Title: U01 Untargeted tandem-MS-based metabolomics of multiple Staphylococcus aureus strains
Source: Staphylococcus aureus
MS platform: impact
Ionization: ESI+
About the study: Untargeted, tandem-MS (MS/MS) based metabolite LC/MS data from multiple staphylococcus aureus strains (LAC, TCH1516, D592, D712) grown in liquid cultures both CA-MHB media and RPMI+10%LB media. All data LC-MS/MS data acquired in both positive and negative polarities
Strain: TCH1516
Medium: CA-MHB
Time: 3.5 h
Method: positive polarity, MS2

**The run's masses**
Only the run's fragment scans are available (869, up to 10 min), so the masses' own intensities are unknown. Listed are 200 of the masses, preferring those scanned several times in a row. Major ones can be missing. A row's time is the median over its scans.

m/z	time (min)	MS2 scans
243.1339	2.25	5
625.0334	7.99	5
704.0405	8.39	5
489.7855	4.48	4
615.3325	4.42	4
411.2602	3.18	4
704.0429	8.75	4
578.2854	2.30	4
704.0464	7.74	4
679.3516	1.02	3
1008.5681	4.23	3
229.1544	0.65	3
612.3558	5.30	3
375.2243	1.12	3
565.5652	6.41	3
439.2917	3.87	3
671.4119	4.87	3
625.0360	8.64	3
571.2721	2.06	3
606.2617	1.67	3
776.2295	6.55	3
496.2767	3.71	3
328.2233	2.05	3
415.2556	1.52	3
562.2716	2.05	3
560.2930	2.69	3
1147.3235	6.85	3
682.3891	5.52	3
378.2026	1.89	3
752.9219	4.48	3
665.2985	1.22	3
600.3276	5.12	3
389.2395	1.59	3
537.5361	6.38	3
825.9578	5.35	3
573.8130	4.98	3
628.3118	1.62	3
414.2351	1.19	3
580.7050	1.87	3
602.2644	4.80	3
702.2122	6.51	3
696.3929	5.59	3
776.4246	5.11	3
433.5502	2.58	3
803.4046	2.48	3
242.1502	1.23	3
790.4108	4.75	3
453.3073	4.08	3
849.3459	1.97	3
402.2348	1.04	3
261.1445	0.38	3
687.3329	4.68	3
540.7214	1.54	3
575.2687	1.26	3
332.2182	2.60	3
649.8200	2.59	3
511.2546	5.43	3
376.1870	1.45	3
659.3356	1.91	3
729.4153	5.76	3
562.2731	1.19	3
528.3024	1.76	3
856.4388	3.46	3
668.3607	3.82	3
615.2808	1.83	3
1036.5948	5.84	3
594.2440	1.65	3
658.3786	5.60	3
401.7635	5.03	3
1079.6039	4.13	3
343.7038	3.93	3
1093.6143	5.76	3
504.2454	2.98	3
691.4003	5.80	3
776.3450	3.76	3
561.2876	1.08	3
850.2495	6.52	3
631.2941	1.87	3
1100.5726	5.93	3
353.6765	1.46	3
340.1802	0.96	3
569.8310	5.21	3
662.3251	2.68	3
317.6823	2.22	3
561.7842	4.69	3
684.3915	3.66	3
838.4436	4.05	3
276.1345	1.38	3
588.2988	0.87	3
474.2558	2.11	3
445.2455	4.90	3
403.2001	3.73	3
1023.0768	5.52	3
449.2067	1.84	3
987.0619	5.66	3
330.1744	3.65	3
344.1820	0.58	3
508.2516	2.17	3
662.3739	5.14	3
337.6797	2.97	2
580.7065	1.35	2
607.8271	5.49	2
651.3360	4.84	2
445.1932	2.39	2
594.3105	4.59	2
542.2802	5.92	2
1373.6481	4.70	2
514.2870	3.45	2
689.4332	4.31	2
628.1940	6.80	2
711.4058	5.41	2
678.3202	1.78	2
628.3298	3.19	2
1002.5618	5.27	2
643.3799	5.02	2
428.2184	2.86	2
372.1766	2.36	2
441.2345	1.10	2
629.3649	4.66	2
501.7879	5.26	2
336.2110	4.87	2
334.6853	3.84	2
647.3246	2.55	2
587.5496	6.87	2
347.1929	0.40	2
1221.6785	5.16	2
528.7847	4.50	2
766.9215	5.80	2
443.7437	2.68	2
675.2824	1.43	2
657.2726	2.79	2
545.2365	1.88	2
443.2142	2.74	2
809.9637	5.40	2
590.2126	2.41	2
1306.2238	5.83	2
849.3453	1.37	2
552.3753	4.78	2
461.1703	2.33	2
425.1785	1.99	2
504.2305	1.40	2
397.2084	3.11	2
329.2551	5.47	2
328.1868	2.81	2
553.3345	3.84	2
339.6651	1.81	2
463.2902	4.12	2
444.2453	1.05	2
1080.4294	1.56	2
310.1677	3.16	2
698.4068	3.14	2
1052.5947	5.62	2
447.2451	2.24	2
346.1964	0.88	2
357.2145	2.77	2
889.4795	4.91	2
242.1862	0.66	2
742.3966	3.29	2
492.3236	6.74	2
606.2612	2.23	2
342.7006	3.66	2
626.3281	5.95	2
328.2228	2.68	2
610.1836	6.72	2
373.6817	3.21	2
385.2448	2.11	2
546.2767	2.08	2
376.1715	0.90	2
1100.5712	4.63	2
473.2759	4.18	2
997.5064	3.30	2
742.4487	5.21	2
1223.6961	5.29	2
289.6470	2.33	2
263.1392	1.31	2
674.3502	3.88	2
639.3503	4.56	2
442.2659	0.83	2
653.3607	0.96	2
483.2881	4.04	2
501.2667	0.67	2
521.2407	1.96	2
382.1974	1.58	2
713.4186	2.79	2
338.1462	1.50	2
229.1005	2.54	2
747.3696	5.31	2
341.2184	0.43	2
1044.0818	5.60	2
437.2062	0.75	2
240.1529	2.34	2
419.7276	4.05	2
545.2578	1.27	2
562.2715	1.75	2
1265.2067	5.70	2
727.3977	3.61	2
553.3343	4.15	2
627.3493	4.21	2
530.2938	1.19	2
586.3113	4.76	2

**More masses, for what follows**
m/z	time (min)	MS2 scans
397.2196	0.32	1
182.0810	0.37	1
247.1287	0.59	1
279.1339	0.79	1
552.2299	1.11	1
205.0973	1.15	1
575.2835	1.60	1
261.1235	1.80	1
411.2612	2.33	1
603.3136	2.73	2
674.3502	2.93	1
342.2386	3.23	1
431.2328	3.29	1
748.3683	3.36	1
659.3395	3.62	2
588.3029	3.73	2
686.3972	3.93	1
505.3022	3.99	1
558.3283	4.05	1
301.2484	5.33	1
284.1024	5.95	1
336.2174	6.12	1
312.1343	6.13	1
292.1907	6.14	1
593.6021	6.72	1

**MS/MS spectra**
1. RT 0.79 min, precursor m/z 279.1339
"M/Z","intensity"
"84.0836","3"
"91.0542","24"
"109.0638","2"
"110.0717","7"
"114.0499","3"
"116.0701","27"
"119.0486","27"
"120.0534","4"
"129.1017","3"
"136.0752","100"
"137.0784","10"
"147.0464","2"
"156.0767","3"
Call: Tentative: tyrosyl-proline (C14H18N2O4, [M+H]+), NC(Cc1ccc(O)cc1)C(=O)N1CCCC1C(=O)O, or a close isomer.
Fragment ions:
136.0752 C8H10NO+
119.0486 C8H7O+
116.0701 C5H10NO2+
91.0542 C7H7+

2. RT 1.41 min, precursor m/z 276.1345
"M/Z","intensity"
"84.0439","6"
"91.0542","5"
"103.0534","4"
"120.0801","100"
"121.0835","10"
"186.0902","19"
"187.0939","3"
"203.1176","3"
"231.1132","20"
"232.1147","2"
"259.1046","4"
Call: Tentatively Cyclo(S-Phe-S-Gln), NC(=O)CCC1NC(=O)C(Cc2ccccc2)NC1=O or a related isomer (C14H17N3O3, [M+H]+). (p = 0.66). Class: Carboxylic acids and derivatives.
Fragment ions:
231.1132 C13H15N2O2+
186.0902 C12H12NO+
120.0801 C8H10N+
103.0534 C8H7+
91.0542 C7H7+
84.0439 C4H6NO+

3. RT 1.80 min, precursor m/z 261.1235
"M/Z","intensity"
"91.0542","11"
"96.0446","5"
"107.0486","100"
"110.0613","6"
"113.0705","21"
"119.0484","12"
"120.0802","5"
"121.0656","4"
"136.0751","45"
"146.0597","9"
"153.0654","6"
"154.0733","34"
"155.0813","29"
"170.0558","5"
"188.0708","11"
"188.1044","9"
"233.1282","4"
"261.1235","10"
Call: Level 3: C14H16N2O3 | [M+H]+ | cyclo(tyrosyl-prolyl) or isomer | O=C1NC(Cc2ccc(O)cc2)C(=O)N2CCCC12.
Fragment ions:
261.1235 precursor
233.1282 C13H17N2O2+
188.1044 C12H14NO+
155.0813 C7H11N2O2+
153.0654 C7H9N2O2+
136.0751 C8H10NO+
121.0656 C8H9O+
119.0484 C8H7O+
113.0705 C5H9N2O+
107.0486 C7H7O+
96.0446 C5H6NO+
91.0542 C7H7+

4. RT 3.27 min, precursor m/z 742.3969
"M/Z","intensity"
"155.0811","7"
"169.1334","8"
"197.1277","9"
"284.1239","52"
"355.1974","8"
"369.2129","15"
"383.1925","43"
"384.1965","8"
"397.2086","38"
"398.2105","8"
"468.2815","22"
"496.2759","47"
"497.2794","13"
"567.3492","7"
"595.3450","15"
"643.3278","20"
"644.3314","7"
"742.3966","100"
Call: Tentatively CCC(C)C(NC(=O)C(CCC(=O)O)NC(=O)CNC(=O)C1CCCN1C(=O)C(N)C(C)C)C(=O)NC(C(=O)NC(CCC(=O)O)C(=O)O)C(C)C or a related isomer (C33H55N7O12, [M+H]+). (p = 0.62).
Fragment ions:
742.3966 precursor
643.3278 C28H47N6O11+
197.1277 C10H17N2O2+
169.1334 C9H17N2O+
155.0811 C7H11N2O2+

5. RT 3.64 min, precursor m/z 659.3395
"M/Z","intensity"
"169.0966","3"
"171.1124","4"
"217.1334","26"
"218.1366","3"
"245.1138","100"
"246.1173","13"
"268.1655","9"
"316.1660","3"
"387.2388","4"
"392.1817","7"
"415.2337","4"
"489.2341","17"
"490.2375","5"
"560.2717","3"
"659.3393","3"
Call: Likely CC(NC(=O)C(N)C(C)C)C(=O)N1CCCC1C(=O)NC(Cc1ccccc1)C(=O)N1CCCC1C(=O)NC(CCC(=O)O)C(=O)O or a close isomer (C32H46N6O9, [M+H]+). (p = 0.80).
Fragment ions:
659.3393 precursor
217.1334 C13H17N2O+
171.1124 C8H15N2O2+

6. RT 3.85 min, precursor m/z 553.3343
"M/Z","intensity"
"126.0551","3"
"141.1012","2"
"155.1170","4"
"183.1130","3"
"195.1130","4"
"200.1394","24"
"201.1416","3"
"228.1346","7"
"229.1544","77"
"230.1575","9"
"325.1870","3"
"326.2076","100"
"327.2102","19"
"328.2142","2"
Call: Tentatively CCC(C)C(NC(=O)C(N)CC(N)=O)C(=O)N1CCCC1C(=O)N1CCCC1C(=O)NC(CC(C)C)C(=O)O or a related isomer (C26H44N6O7, [M+H]+). (p = 0.52).
Fragment ions:
229.1544 C11H21N2O3+
200.1394 C9H18N3O2+
195.1130 C10H15N2O2+

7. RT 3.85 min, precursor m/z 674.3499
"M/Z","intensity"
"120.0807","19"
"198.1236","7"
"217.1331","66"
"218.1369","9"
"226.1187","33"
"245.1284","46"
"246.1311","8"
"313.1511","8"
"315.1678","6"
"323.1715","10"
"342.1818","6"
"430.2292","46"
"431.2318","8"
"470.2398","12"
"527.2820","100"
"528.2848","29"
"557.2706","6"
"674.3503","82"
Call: Likely CC(C)C(NC(=O)C(CO)NC(=O)C(CCC(N)=O)NC(=O)C1CCCN1C(=O)C1CCCN1C(=O)C(N)Cc1ccccc1)C(=O)O or a close isomer (C32H47N7O9, [M+H]+). (p = 0.74).
Fragment ions:
674.3503 precursor
315.1678 C18H23N2O3+
245.1284 C14H17N2O2+
217.1331 C13H17N2O+
198.1236 C9H16N3O2+
120.0807 C8H10N+

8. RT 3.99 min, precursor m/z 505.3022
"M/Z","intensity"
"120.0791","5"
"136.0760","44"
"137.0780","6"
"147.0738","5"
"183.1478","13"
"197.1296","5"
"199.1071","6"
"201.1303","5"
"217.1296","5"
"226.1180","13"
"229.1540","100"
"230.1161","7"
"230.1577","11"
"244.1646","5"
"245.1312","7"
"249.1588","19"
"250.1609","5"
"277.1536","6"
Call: Tentatively CCC(C)C(NC(=O)C1CCCN1C(=O)C(NC(=O)C(N)Cc1ccc(O)cc1)C(C)CC)C(=O)O or a related isomer (C26H40N4O6, [M+H]+). (p = 0.52).
Fragment ions:
277.1536 C15H21N2O3+
249.1588 C14H21N2O2+
245.1312 C19H17+
244.1646 C11H22N3O3+
230.1161 C14H16NO2+
229.1540 C11H21N2O3+
226.1180 C10H16N3O3+
217.1296 C8H17N4O3+
199.1071 C9H15N2O3+
183.1478 C10H19N2O+
136.0760 C8H10NO+
120.0791 C8H10N+
Possible structures for C26H40N4O6 [M+H]+ (probability):
CCC(C)C(NC(=O)C1CCCN1C(=O)C(NC(=O)C(N)Cc1ccc(O)cc1)C(C)CC)C(=O)O (0.38)
CCC(C)C(NC(=O)C1CCCN1C(=O)C(CC(C)C)NC(=O)C(N)Cc1ccc(O)cc1)C(=O)O (in silico) (0.03)
CCC(C)C(NC(=O)C(N)Cc1ccc(O)cc1)C(=O)N1CCCC1C(=O)NC(CC(C)C)C(=O)O (in silico) (0.03)
other (0.56)

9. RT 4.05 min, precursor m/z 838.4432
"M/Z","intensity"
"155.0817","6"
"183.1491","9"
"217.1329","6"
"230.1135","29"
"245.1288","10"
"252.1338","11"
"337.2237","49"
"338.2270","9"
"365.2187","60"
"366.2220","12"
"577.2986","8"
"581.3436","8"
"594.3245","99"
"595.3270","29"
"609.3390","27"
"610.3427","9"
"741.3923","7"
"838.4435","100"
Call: Tentatively CCC(C)C(NC(=O)C1CCCN1C(=O)CNC(=O)C1CCCN1C(=O)C(Cc1ccccc1)NC(=O)C1CCCN1)C(=O)N1CCCC1C(=O)NC(CC(N)=O)C(=O)O or a related isomer (C41H59N9O10, [M+H]+). (p = 0.52).
Fragment ions:
838.4435 precursor
741.3923 C36H53N8O9+
252.1338 C12H18N3O3+
217.1329 C13H17N2O+
183.1491 C10H19N2O+
155.0817 C7H11N2O2+

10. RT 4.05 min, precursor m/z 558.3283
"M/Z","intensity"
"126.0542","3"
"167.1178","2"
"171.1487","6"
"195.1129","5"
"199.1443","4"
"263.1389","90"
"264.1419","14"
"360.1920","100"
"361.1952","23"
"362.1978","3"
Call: Likely CC(C)C(N)C(=O)NC(C(=O)N1CCCC1C(=O)N1CCCC1C(=O)NC(Cc1ccccc1)C(=O)O)C(C)C or a close isomer (C29H43N5O6, [M+H]+). (p = 0.79). Class: Polypeptides.
Fragment ions:
360.1920 C19H26N3O4+
263.1389 C14H19N2O3+
199.1443 C10H19N2O2+
195.1129 C10H15N2O2+
171.1487 C9H19N2O+

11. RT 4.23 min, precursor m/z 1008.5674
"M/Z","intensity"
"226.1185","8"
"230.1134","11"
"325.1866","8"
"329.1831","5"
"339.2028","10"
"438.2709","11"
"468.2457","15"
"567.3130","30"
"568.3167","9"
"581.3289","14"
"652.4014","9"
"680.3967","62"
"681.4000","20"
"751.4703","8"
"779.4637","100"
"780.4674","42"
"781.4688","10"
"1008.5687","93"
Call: Tentatively CCC(C)C(NC(=O)C(CCC(=O)O)NC(=O)C(CC(C)C)NC(=O)C(CCC(N)=O)NC(=O)C1CCCN1C(=O)C(N)C(C)C)C(=O)NC(C(=O)N1CCCC1C(=O)NC(CC(N)=O)C(=O)O)C(C)C or a related isomer (C46H77N11O14, [M+H]+). (p = 0.64).
Fragment ions:
1008.5687 precursor
226.1185 C10H16N3O3+

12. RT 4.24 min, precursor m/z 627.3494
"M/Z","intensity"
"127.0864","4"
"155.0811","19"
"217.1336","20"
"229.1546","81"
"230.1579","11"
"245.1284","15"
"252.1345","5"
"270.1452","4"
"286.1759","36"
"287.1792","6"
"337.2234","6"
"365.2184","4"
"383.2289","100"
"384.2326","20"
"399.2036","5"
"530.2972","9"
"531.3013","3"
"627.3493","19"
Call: Likely Isoleucine, L-prolyl-phenylalanyl-prolylglycyl-prolyl-, CCC(C)C(NC(=O)C1CCCN1C(=O)CNC(=O)C1CCCN1C(=O)C(Cc1ccccc1)NC(=O)C1CCCN1)C(=O)O or a close isomer (C32H46N6O7, [M+H]+). (p = 0.71). Class: Polypeptides.
Fragment ions:
627.3493 precursor
399.2036 C21H27N4O4+
286.1759 C13H24N3O4+
245.1284 C14H17N2O2+
229.1546 C11H21N2O3+
217.1336 C13H17N2O+
155.0811 C7H11N2O2+
127.0864 C6H11N2O+

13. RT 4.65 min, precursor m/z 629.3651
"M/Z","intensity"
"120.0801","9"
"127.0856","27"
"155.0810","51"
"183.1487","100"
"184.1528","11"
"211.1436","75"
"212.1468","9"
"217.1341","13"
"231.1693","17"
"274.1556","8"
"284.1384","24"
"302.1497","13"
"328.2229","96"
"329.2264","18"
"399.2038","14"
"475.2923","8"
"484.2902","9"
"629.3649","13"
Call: Tentatively CCC(C)C(NC(=O)C1CCCN1C(=O)C(Cc1ccccc1)NC(=O)C1CCCN1C(=O)CN)C(=O)NC(C(=O)O)C(C)C or a related isomer (C32H48N6O7, [M+H]+). (p = 0.52).
Fragment ions:
629.3649 precursor
399.2038 C21H27N4O4+
302.1497 C16H20N3O3+
284.1384 C16H18N3O2+
231.1693 C11H23N2O3+
217.1341 C13H17N2O+
211.1436 C11H19N2O2+
183.1487 C10H19N2O+
155.0810 C7H11N2O2+
127.0856 C6H11N2O+
120.0801 C8H10N+
Possible structures for C32H48N6O7 [M+H]+ (probability):
CCC(C)C(NC(=O)C1CCCN1C(=O)C(Cc1ccccc1)NC(=O)C1CCCN1C(=O)CN)C(=O)NC(C(=O)O)C(C)C (0.42)
CC(C)CC(NC(=O)C1CCCN1C(=O)C(Cc1ccccc1)NC(=O)C1CCCN1C(=O)CN)C(=O)NC(C(=O)O)C(C)C (in silico) (0.07)
other (0.51)

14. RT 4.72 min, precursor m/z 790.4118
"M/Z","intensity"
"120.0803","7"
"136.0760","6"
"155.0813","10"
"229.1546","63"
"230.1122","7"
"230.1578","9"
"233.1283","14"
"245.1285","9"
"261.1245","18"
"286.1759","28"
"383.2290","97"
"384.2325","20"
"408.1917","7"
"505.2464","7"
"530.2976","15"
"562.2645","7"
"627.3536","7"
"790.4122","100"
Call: Likely CCC(C)C(NC(=O)C1CCCN1C(=O)CNC(=O)C1CCCN1C(=O)C(Cc1ccccc1)NC(=O)C1CCCN1C(=O)C(N)Cc1ccc(O)cc1)C(=O)O or a close isomer (C41H55N7O9, [M+H]+). (p = 0.71).
Fragment ions:
790.4122 precursor
562.2645 C30H36N5O6+
245.1285 C14H17N2O2+
233.1283 C13H17N2O2+
229.1546 C11H21N2O3+
155.0813 C7H11N2O2+
136.0760 C8H10NO+
120.0803 C8H10N+

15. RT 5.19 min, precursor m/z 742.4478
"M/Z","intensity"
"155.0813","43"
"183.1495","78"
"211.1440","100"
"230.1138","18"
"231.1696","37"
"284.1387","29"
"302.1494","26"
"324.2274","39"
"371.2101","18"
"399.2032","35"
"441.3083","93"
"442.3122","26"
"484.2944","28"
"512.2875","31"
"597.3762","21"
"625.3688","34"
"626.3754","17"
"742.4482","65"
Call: Tentatively CCC(C)C(NC(=O)C(NC(=O)C1CCCN1C(=O)C(Cc1ccccc1)NC(=O)C1CCCN1C(=O)CN)C(C)CC)C(=O)NC(C(=O)O)C(C)C or a related isomer (C38H59N7O8, [M+H]+). (p = 0.52).
Fragment ions:
742.4482 precursor
512.2875 C27H38N5O5+
324.2274 C17H30N3O3+
302.1494 C16H20N3O3+
284.1387 C16H18N3O2+
231.1696 C11H23N2O3+
211.1440 C11H19N2O2+
183.1495 C10H19N2O+
155.0813 C7H11N2O2+
Possible structures for C38H59N7O8 [M+H]+ (probability):
CCC(C)C(NC(=O)C(NC(=O)C1CCCN1C(=O)C(Cc1ccccc1)NC(=O)C1CCCN1C(=O)CN)C(C)CC)C(=O)NC(C(=O)O)C(C)C (0.42)
CCC(C)C(NC(=O)C1CCCN1C(=O)C(Cc1ccccc1)NC(=O)C1CCCN1C(=O)CN)C(=O)NC(CC(C)C)C(=O)NC(C(=O)O)C(C)C (0.12)
other (0.46)

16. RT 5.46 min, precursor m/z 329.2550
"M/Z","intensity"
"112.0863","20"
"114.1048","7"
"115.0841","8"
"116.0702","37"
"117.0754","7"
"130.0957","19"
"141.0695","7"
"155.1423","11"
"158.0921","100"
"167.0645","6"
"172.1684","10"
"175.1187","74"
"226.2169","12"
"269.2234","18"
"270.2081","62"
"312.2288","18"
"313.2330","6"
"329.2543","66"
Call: C10:0 N-Acyl Arginine, C16H32N4O3, [M+H]+, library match (level 2). SMILES CCCCCCCCCC(=O)NC(CCCN=C(N)N)C(=O)O.
Fragment ions:
329.2543 precursor
312.2288 C16H30N3O3+
226.2169 C14H28NO+
175.1187 C6H15N4O2+ from *NC(CCCN=C(N)N)C(=O)O
172.1684 C10H22NO+ from *NC(=O)CCCCCCCCC
158.0921 C6H12N3O2+ from *C(CCCN=C(N)N)C(=O)O
155.1423 C10H19O+ from *C(=O)CCCCCCCCC
141.0695 C11H9+
130.0957 C5H12N3O+
116.0702 C5H10NO2+
112.0863 C5H10N3+

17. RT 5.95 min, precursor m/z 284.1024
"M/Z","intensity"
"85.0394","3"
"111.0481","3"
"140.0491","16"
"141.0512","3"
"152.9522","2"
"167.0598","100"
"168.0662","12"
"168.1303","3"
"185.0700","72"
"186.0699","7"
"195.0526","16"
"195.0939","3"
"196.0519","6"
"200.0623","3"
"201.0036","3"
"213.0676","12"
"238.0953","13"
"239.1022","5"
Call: [M+H]+ of C15H13N3O3; best candidate, uncertain: 2-(9H-pyrido[3,4-b]indole-3-carbonylamino)propanoic acid, CC(NC(=O)c1cc2c(cn1)[nH]c1ccccc12)C(=O)O. (p = 0.51).
Fragment ions:
238.0953 C14H12N3O+
185.0700 C11H9N2O+
167.0598 C11H7N2+
140.0491 C10H6N+
Possible structures for C15H13N3O3 [M+H]+ (probability):
2-(9H-pyrido[3,4-b]indole-3-carbonylamino)propanoic acid, CC(NC(=O)c1cc2c(cn1)[nH]c1ccccc12)C(=O)O (0.51)
CC(NC(=O)c1nccc2c1[nH]c1ccccc12)C(=O)O (in silico) (0.08)
other (0.41)

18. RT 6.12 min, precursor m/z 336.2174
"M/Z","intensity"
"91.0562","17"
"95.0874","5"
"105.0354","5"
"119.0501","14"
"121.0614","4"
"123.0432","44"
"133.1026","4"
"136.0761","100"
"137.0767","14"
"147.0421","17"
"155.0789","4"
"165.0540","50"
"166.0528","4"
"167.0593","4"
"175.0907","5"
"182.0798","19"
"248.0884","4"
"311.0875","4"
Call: Putatively C10:0 N-Acyl Tyrosine (C19H29NO4, [M+H]+): CCCCCCCCCC(=O)NC(Cc1ccc(O)cc1)C(=O)O.
Fragment ions:
182.0798 C9H12NO3+ from *NC(Cc1ccc(O)cc1)C(=O)O
165.0540 C9H9O3+ from *C(Cc1ccc(O)cc1)C(=O)O
147.0421 C9H7O2+
136.0761 C8H10NO+ tyrosine immonium
123.0432 C7H7O2+

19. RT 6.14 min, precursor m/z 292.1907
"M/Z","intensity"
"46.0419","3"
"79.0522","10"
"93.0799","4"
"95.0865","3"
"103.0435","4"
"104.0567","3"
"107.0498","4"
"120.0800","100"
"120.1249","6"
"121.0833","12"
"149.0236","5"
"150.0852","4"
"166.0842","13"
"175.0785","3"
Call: [M+H]+ of C17H25NO3; best candidate, uncertain: Phe-C8:0, CCCCCCCC(=O)NC(Cc1ccccc1)C(=O)O. (p = 0.59).
Fragment ions:
166.0842 C9H12NO2+
149.0236 C8H5O3+
120.0800 C8H10N+
Possible structures for C17H25NO3 [M+H]+ (probability):
Phe-C8:0, CCCCCCCC(=O)NC(Cc1ccccc1)C(=O)O (0.59)
other (0.41)

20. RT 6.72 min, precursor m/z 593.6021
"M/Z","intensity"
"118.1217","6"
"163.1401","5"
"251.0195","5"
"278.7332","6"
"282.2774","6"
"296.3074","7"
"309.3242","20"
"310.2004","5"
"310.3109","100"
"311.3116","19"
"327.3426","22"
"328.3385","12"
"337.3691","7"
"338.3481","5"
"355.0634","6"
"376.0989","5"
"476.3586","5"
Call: Tentatively CCCCCCCCCCCCCCCCCC(=O)NCCNC(=O)CCCCCCCCCCCCCCCCC or a related isomer (C38H76N2O2, [M+H]+). A better scan would help confirm this. (p = 0.57).
Fragment ions:
310.3109 C20H40NO+
309.3242 C20H41N2+
282.2774 C18H36NO+
118.1217 C6H16NO+

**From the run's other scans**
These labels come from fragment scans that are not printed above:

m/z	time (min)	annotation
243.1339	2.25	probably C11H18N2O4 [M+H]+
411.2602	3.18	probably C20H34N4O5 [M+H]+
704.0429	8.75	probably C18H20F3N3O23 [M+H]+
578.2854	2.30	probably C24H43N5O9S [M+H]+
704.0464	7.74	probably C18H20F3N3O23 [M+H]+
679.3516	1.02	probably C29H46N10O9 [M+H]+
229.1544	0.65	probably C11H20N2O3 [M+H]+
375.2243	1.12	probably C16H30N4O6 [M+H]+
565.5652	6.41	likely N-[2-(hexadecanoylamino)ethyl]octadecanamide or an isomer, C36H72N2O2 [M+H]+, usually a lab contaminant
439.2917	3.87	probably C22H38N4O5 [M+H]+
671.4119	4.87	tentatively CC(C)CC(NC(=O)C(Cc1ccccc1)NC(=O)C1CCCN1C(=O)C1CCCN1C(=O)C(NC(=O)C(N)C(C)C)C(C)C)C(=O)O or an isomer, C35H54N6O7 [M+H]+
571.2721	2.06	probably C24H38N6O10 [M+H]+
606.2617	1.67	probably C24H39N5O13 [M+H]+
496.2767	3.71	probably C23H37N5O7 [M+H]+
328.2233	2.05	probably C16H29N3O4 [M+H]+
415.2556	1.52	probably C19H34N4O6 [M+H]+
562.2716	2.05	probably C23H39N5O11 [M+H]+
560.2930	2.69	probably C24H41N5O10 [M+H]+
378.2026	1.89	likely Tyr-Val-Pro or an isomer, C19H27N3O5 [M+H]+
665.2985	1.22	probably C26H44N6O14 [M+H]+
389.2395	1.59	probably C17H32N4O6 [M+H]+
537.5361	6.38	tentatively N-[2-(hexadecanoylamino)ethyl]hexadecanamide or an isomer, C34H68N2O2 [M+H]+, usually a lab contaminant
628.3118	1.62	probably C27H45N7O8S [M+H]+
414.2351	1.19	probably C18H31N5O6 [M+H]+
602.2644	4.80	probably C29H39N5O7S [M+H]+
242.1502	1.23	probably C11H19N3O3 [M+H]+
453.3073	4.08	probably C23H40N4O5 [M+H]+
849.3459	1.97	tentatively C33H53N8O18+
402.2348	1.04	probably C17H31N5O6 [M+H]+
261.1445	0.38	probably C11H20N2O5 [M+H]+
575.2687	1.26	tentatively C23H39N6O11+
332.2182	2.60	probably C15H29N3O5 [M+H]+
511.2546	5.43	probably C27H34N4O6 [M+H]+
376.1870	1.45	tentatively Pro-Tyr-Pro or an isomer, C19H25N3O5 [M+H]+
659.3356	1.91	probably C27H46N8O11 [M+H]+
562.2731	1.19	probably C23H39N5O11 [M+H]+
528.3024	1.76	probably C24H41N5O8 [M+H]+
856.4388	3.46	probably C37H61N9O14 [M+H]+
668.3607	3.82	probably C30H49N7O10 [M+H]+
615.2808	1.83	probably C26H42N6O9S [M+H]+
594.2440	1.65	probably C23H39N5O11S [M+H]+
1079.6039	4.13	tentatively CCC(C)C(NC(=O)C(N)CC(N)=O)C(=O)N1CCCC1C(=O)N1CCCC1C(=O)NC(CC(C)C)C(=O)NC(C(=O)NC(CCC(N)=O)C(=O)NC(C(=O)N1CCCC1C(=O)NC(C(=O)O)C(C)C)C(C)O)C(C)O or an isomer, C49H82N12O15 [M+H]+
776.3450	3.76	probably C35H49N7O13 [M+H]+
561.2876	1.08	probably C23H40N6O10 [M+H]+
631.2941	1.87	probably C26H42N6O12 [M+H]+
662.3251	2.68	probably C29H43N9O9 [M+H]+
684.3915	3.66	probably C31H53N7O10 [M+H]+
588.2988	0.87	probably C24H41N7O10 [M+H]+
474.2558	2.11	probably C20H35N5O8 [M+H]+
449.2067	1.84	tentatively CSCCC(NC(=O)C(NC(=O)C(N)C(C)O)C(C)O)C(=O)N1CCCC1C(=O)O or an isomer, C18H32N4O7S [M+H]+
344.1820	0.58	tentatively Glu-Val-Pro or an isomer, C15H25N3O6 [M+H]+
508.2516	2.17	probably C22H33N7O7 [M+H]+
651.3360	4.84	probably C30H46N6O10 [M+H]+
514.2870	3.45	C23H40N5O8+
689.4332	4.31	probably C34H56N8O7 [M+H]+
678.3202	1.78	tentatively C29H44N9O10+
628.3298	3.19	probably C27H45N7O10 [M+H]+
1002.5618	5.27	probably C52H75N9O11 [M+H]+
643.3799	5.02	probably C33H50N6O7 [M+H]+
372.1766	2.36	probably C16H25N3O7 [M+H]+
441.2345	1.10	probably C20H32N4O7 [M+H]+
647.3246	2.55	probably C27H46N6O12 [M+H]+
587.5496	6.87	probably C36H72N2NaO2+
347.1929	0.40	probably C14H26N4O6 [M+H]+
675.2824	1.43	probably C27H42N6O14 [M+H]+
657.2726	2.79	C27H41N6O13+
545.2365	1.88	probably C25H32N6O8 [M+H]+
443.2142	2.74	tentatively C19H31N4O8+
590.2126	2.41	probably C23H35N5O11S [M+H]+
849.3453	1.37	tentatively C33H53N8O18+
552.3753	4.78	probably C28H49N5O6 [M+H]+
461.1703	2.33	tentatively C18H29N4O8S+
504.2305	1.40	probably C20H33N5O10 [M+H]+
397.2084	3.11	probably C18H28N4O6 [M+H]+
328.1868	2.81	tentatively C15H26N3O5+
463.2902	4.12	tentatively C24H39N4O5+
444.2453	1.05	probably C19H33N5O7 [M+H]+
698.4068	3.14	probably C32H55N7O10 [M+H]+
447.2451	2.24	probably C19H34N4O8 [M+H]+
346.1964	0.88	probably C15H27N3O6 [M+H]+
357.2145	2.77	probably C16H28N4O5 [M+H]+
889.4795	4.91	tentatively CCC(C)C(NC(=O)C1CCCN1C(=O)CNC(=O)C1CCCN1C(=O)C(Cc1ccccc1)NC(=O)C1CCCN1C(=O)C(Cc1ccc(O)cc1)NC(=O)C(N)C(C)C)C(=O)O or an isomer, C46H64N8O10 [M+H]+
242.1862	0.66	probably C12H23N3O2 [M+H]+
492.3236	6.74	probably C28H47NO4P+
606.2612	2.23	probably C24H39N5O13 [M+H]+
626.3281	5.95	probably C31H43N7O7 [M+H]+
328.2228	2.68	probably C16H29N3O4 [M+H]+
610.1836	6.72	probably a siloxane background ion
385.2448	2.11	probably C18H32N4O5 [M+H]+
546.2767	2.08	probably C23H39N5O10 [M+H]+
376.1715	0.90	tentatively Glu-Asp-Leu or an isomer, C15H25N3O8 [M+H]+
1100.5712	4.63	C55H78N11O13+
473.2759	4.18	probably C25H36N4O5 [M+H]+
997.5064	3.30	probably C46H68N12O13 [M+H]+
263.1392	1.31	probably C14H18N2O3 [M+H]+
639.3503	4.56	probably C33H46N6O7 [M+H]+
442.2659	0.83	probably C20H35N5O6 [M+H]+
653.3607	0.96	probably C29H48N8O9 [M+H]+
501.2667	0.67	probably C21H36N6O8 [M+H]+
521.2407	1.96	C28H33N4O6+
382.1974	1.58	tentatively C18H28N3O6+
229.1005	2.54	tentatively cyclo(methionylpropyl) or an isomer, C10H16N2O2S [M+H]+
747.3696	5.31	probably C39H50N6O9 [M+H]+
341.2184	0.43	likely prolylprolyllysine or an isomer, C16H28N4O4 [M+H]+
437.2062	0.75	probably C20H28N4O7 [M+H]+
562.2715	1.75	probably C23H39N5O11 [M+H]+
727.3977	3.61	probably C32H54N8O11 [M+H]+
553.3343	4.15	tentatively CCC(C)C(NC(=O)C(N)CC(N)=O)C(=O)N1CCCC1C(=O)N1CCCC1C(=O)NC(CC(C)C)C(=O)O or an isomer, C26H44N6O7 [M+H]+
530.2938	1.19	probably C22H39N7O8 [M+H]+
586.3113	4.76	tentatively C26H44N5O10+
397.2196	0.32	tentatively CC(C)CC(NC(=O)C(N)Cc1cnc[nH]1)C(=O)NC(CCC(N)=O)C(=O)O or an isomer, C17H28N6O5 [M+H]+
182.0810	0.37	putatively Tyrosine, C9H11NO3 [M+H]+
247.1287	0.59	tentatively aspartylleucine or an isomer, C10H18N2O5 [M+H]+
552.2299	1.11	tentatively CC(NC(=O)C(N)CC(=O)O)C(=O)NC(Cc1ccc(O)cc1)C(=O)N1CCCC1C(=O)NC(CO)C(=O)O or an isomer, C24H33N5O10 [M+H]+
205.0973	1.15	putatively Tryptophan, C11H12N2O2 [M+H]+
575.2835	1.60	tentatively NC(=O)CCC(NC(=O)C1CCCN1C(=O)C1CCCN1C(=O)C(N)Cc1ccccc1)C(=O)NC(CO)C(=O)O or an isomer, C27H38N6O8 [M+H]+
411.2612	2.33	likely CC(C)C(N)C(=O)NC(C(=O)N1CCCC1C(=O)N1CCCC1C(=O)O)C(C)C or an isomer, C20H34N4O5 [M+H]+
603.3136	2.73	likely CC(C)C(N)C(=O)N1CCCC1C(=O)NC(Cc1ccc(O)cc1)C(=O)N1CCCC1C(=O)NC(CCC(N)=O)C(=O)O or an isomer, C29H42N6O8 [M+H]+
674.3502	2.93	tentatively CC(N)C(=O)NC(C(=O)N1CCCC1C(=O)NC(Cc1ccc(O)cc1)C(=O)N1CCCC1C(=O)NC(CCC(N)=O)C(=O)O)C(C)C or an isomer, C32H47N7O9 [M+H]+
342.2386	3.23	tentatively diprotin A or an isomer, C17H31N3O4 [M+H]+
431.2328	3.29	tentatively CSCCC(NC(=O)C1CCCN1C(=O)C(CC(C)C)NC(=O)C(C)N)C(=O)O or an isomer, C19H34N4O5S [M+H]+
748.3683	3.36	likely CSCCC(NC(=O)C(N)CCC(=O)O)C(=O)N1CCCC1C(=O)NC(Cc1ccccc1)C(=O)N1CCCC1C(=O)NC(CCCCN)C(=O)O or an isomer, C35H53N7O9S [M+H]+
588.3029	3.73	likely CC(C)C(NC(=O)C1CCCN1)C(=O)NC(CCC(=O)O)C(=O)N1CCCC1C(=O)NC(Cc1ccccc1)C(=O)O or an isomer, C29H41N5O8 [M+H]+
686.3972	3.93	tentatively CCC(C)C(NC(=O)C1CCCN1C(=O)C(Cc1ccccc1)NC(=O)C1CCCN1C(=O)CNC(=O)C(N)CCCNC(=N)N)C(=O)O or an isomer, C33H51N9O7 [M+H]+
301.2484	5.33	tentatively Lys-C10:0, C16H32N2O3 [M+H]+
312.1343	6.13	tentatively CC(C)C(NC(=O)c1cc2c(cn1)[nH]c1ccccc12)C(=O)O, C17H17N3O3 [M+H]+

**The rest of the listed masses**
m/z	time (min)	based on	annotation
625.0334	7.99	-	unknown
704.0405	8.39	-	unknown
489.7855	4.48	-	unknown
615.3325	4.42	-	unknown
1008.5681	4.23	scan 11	tentatively CCC(C)C(NC(=O)C(CCC(=O)O)NC(=O)C(CC(C)C)NC(=O)C(CCC(N)=O)NC(=O)C1CCCN1C(=O)C(N)C(C)C)C(=O)NC(C(=O)N1CCCC1C(=O)NC(CC(N)=O)C(=O)O)C(C)C or an isomer, C46H77N11O14 [M+H]+
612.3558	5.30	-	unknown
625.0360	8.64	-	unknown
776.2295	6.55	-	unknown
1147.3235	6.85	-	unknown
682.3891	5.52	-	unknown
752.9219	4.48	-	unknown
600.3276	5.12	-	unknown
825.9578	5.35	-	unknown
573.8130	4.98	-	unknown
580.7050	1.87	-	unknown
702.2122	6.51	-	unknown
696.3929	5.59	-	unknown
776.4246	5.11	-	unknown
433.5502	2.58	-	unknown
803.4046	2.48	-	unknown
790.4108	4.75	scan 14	likely CCC(C)C(NC(=O)C1CCCN1C(=O)CNC(=O)C1CCCN1C(=O)C(Cc1ccccc1)NC(=O)C1CCCN1C(=O)C(N)Cc1ccc(O)cc1)C(=O)O or an isomer, C41H55N7O9 [M+H]+
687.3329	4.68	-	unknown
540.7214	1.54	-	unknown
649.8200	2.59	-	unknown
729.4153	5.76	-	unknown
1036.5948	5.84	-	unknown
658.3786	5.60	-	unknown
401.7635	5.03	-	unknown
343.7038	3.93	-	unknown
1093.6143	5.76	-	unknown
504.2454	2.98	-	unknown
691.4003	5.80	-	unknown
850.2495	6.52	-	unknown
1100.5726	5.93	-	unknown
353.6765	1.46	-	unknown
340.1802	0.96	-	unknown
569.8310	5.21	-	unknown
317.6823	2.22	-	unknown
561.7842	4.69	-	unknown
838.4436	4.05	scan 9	tentatively CCC(C)C(NC(=O)C1CCCN1C(=O)CNC(=O)C1CCCN1C(=O)C(Cc1ccccc1)NC(=O)C1CCCN1)C(=O)N1CCCC1C(=O)NC(CC(N)=O)C(=O)O or an isomer, C41H59N9O10 [M+H]+
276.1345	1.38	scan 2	tentatively Cyclo(S-Phe-S-Gln) or an isomer, C14H17N3O3 [M+H]+
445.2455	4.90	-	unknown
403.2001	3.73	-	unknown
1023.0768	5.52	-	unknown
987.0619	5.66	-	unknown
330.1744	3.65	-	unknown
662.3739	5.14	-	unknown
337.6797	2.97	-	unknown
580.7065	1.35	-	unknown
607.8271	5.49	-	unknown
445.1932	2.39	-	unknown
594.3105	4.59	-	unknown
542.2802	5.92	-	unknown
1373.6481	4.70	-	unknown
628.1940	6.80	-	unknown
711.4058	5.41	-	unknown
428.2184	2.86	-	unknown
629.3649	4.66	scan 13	tentatively CCC(C)C(NC(=O)C1CCCN1C(=O)C(Cc1ccccc1)NC(=O)C1CCCN1C(=O)CN)C(=O)NC(C(=O)O)C(C)C or an isomer, C32H48N6O7 [M+H]+
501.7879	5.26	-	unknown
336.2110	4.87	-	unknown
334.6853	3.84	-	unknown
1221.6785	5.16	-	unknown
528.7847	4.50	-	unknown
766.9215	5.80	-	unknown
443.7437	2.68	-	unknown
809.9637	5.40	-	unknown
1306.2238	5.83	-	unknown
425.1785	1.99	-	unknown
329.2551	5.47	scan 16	putatively C10:0 N-Acyl Arginine, C16H32N4O3 [M+H]+
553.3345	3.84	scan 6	tentatively CCC(C)C(NC(=O)C(N)CC(N)=O)C(=O)N1CCCC1C(=O)N1CCCC1C(=O)NC(CC(C)C)C(=O)O or an isomer, C26H44N6O7 [M+H]+
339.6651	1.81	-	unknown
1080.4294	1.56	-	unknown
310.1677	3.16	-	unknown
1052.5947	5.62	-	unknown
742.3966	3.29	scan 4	tentatively CCC(C)C(NC(=O)C(CCC(=O)O)NC(=O)CNC(=O)C1CCCN1C(=O)C(N)C(C)C)C(=O)NC(C(=O)NC(CCC(=O)O)C(=O)O)C(C)C or an isomer, C33H55N7O12 [M+H]+
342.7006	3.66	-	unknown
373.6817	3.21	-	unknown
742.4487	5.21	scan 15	tentatively CCC(C)C(NC(=O)C(NC(=O)C1CCCN1C(=O)C(Cc1ccccc1)NC(=O)C1CCCN1C(=O)CN)C(C)CC)C(=O)NC(C(=O)O)C(C)C or an isomer, C38H59N7O8 [M+H]+
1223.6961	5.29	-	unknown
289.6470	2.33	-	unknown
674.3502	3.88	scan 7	likely CC(C)C(NC(=O)C(CO)NC(=O)C(CCC(N)=O)NC(=O)C1CCCN1C(=O)C1CCCN1C(=O)C(N)Cc1ccccc1)C(=O)O or an isomer, C32H47N7O9 [M+H]+
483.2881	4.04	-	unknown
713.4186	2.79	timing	probably [2M+H]+ of the molecule that gives 357.2145 (C16H28N4O5)
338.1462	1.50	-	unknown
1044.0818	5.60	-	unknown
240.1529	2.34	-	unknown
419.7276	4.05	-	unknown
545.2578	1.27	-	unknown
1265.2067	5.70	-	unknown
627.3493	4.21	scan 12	likely Isoleucine, L-prolyl-phenylalanyl-prolylglycyl-prolyl- or an isomer, C32H46N6O7 [M+H]+
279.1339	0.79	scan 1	tentatively tyrosyl-proline or an isomer, C14H18N2O4 [M+H]+
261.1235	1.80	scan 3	tentatively cyclo(tyrosyl-prolyl) or an isomer, C14H16N2O3 [M+H]+
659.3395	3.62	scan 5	likely CC(NC(=O)C(N)C(C)C)C(=O)N1CCCC1C(=O)NC(Cc1ccccc1)C(=O)N1CCCC1C(=O)NC(CCC(=O)O)C(=O)O or an isomer, C32H46N6O9 [M+H]+
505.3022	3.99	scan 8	tentatively CCC(C)C(NC(=O)C1CCCN1C(=O)C(NC(=O)C(N)Cc1ccc(O)cc1)C(C)CC)C(=O)O or an isomer, C26H40N4O6 [M+H]+
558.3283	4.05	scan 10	likely CC(C)C(N)C(=O)NC(C(=O)N1CCCC1C(=O)N1CCCC1C(=O)NC(Cc1ccccc1)C(=O)O)C(C)C or an isomer, C29H43N5O6 [M+H]+
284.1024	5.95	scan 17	tentatively 2-(9H-pyrido[3,4-b]indole-3-carbonylamino)propanoic acid, C15H13N3O3 [M+H]+
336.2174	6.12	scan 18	putatively C10:0 N-Acyl Tyrosine, C19H29NO4 [M+H]+
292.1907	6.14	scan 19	tentatively Phe-C8:0, C17H25NO3 [M+H]+
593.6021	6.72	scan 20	tentatively CCCCCCCCCCCCCCCCCC(=O)NCCNC(=O)CCCCCCCCCCCCCCCCC or an isomer, C38H76N2O2 [M+H]+, usually a lab contaminant

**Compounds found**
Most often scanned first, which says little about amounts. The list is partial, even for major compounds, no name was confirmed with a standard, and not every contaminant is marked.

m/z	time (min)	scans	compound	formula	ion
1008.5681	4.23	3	tentatively CCC(C)C(NC(=O)C(CCC(=O)O)NC(=O)C(CC(C)C)NC(=O)C(CCC(N)=O)NC(=O)C1CCCN1C(=O)C(N)C(C)C)C(=O)NC(C(=O)N1CCCC1C(=O)NC(CC(N)=O)C(=O)O)C(C)C or an isomer	C46H77N11O14	[M+H]+
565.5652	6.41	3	likely N-[2-(hexadecanoylamino)ethyl]octadecanamide or an isomer, usually a lab contaminant	C36H72N2O2	[M+H]+
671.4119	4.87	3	tentatively CC(C)CC(NC(=O)C(Cc1ccccc1)NC(=O)C1CCCN1C(=O)C1CCCN1C(=O)C(NC(=O)C(N)C(C)C)C(C)C)C(=O)O or an isomer	C35H54N6O7	[M+H]+
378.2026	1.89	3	likely Tyr-Val-Pro or an isomer	C19H27N3O5	[M+H]+
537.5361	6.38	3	tentatively N-[2-(hexadecanoylamino)ethyl]hexadecanamide or an isomer, usually a lab contaminant	C34H68N2O2	[M+H]+
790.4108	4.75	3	likely CCC(C)C(NC(=O)C1CCCN1C(=O)CNC(=O)C1CCCN1C(=O)C(Cc1ccccc1)NC(=O)C1CCCN1C(=O)C(N)Cc1ccc(O)cc1)C(=O)O or an isomer	C41H55N7O9	[M+H]+
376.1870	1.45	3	tentatively Pro-Tyr-Pro or an isomer	C19H25N3O5	[M+H]+
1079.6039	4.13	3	tentatively CCC(C)C(NC(=O)C(N)CC(N)=O)C(=O)N1CCCC1C(=O)N1CCCC1C(=O)NC(CC(C)C)C(=O)NC(C(=O)NC(CCC(N)=O)C(=O)NC(C(=O)N1CCCC1C(=O)NC(C(=O)O)C(C)C)C(C)O)C(C)O or an isomer	C49H82N12O15	[M+H]+
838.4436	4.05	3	tentatively CCC(C)C(NC(=O)C1CCCN1C(=O)CNC(=O)C1CCCN1C(=O)C(Cc1ccccc1)NC(=O)C1CCCN1)C(=O)N1CCCC1C(=O)NC(CC(N)=O)C(=O)O or an isomer	C41H59N9O10	[M+H]+
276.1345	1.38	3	tentatively Cyclo(S-Phe-S-Gln) or an isomer	C14H17N3O3	[M+H]+
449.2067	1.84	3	tentatively CSCCC(NC(=O)C(NC(=O)C(N)C(C)O)C(C)O)C(=O)N1CCCC1C(=O)O or an isomer	C18H32N4O7S	[M+H]+
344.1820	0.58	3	tentatively Glu-Val-Pro or an isomer	C15H25N3O6	[M+H]+
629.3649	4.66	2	tentatively CCC(C)C(NC(=O)C1CCCN1C(=O)C(Cc1ccccc1)NC(=O)C1CCCN1C(=O)CN)C(=O)NC(C(=O)O)C(C)C or an isomer	C32H48N6O7	[M+H]+
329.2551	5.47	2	putatively C10:0 N-Acyl Arginine	C16H32N4O3	[M+H]+
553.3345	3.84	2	tentatively CCC(C)C(NC(=O)C(N)CC(N)=O)C(=O)N1CCCC1C(=O)N1CCCC1C(=O)NC(CC(C)C)C(=O)O or an isomer	C26H44N6O7	[M+H]+
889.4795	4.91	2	tentatively CCC(C)C(NC(=O)C1CCCN1C(=O)CNC(=O)C1CCCN1C(=O)C(Cc1ccccc1)NC(=O)C1CCCN1C(=O)C(Cc1ccc(O)cc1)NC(=O)C(N)C(C)C)C(=O)O or an isomer	C46H64N8O10	[M+H]+
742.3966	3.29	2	tentatively CCC(C)C(NC(=O)C(CCC(=O)O)NC(=O)CNC(=O)C1CCCN1C(=O)C(N)C(C)C)C(=O)NC(C(=O)NC(CCC(=O)O)C(=O)O)C(C)C or an isomer	C33H55N7O12	[M+H]+
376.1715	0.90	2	tentatively Glu-Asp-Leu or an isomer	C15H25N3O8	[M+H]+
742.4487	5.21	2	tentatively CCC(C)C(NC(=O)C(NC(=O)C1CCCN1C(=O)C(Cc1ccccc1)NC(=O)C1CCCN1C(=O)CN)C(C)CC)C(=O)NC(C(=O)O)C(C)C or an isomer	C38H59N7O8	[M+H]+
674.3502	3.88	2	likely CC(C)C(NC(=O)C(CO)NC(=O)C(CCC(N)=O)NC(=O)C1CCCN1C(=O)C1CCCN1C(=O)C(N)Cc1ccccc1)C(=O)O or an isomer	C32H47N7O9	[M+H]+
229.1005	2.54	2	tentatively cyclo(methionylpropyl) or an isomer	C10H16N2O2S	[M+H]+
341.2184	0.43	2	likely prolylprolyllysine or an isomer	C16H28N4O4	[M+H]+
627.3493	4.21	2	likely Isoleucine, L-prolyl-phenylalanyl-prolylglycyl-prolyl- or an isomer	C32H46N6O7	[M+H]+
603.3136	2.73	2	likely CC(C)C(N)C(=O)N1CCCC1C(=O)NC(Cc1ccc(O)cc1)C(=O)N1CCCC1C(=O)NC(CCC(N)=O)C(=O)O or an isomer	C29H42N6O8	[M+H]+
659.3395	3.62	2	likely CC(NC(=O)C(N)C(C)C)C(=O)N1CCCC1C(=O)NC(Cc1ccccc1)C(=O)N1CCCC1C(=O)NC(CCC(=O)O)C(=O)O or an isomer	C32H46N6O9	[M+H]+
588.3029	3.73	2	likely CC(C)C(NC(=O)C1CCCN1)C(=O)NC(CCC(=O)O)C(=O)N1CCCC1C(=O)NC(Cc1ccccc1)C(=O)O or an isomer	C29H41N5O8	[M+H]+
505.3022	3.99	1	tentatively CCC(C)C(NC(=O)C1CCCN1C(=O)C(NC(=O)C(N)Cc1ccc(O)cc1)C(C)CC)C(=O)O or an isomer	C26H40N4O6	[M+H]+
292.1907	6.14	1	tentatively Phe-C8:0	C17H25NO3	[M+H]+
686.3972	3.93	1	tentatively CCC(C)C(NC(=O)C1CCCN1C(=O)C(Cc1ccccc1)NC(=O)C1CCCN1C(=O)CNC(=O)C(N)CCCNC(=N)N)C(=O)O or an isomer	C33H51N9O7	[M+H]+
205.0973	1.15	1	putatively Tryptophan	C11H12N2O2	[M+H]+
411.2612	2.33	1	likely CC(C)C(N)C(=O)NC(C(=O)N1CCCC1C(=O)N1CCCC1C(=O)O)C(C)C or an isomer	C20H34N4O5	[M+H]+
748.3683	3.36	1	likely CSCCC(NC(=O)C(N)CCC(=O)O)C(=O)N1CCCC1C(=O)NC(Cc1ccccc1)C(=O)N1CCCC1C(=O)NC(CCCCN)C(=O)O or an isomer	C35H53N7O9S	[M+H]+
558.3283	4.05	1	likely CC(C)C(N)C(=O)NC(C(=O)N1CCCC1C(=O)N1CCCC1C(=O)NC(Cc1ccccc1)C(=O)O)C(C)C or an isomer	C29H43N5O6	[M+H]+
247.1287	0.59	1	tentatively aspartylleucine or an isomer	C10H18N2O5	[M+H]+
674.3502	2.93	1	tentatively CC(N)C(=O)NC(C(=O)N1CCCC1C(=O)NC(Cc1ccc(O)cc1)C(=O)N1CCCC1C(=O)NC(CCC(N)=O)C(=O)O)C(C)C or an isomer	C32H47N7O9	[M+H]+
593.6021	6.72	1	tentatively CCCCCCCCCCCCCCCCCC(=O)NCCNC(=O)CCCCCCCCCCCCCCCCC or an isomer, usually a lab contaminant	C38H76N2O2	[M+H]+
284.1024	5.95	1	tentatively 2-(9H-pyrido[3,4-b]indole-3-carbonylamino)propanoic acid	C15H13N3O3	[M+H]+
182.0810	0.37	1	putatively Tyrosine	C9H11NO3	[M+H]+
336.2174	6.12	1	putatively C10:0 N-Acyl Tyrosine	C19H29NO4	[M+H]+
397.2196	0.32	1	tentatively CC(C)CC(NC(=O)C(N)Cc1cnc[nH]1)C(=O)NC(CCC(N)=O)C(=O)O or an isomer	C17H28N6O5	[M+H]+
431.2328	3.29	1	tentatively CSCCC(NC(=O)C1CCCN1C(=O)C(CC(C)C)NC(=O)C(C)N)C(=O)O or an isomer	C19H34N4O5S	[M+H]+
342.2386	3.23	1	tentatively diprotin A or an isomer	C17H31N3O4	[M+H]+
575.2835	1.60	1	tentatively NC(=O)CCC(NC(=O)C1CCCN1C(=O)C1CCCN1C(=O)C(N)Cc1ccccc1)C(=O)NC(CO)C(=O)O or an isomer	C27H38N6O8	[M+H]+
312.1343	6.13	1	tentatively CC(C)C(NC(=O)c1cc2c(cn1)[nH]c1ccccc12)C(=O)O	C17H17N3O3	[M+H]+
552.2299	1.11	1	tentatively CC(NC(=O)C(N)CC(=O)O)C(=O)NC(Cc1ccc(O)cc1)C(=O)N1CCCC1C(=O)NC(CO)C(=O)O or an isomer	C24H33N5O10	[M+H]+
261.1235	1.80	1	tentatively cyclo(tyrosyl-prolyl) or an isomer	C14H16N2O3	[M+H]+
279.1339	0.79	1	tentatively tyrosyl-proline or an isomer	C14H18N2O4	[M+H]+
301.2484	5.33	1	tentatively Lys-C10:0	C16H32N2O3	[M+H]+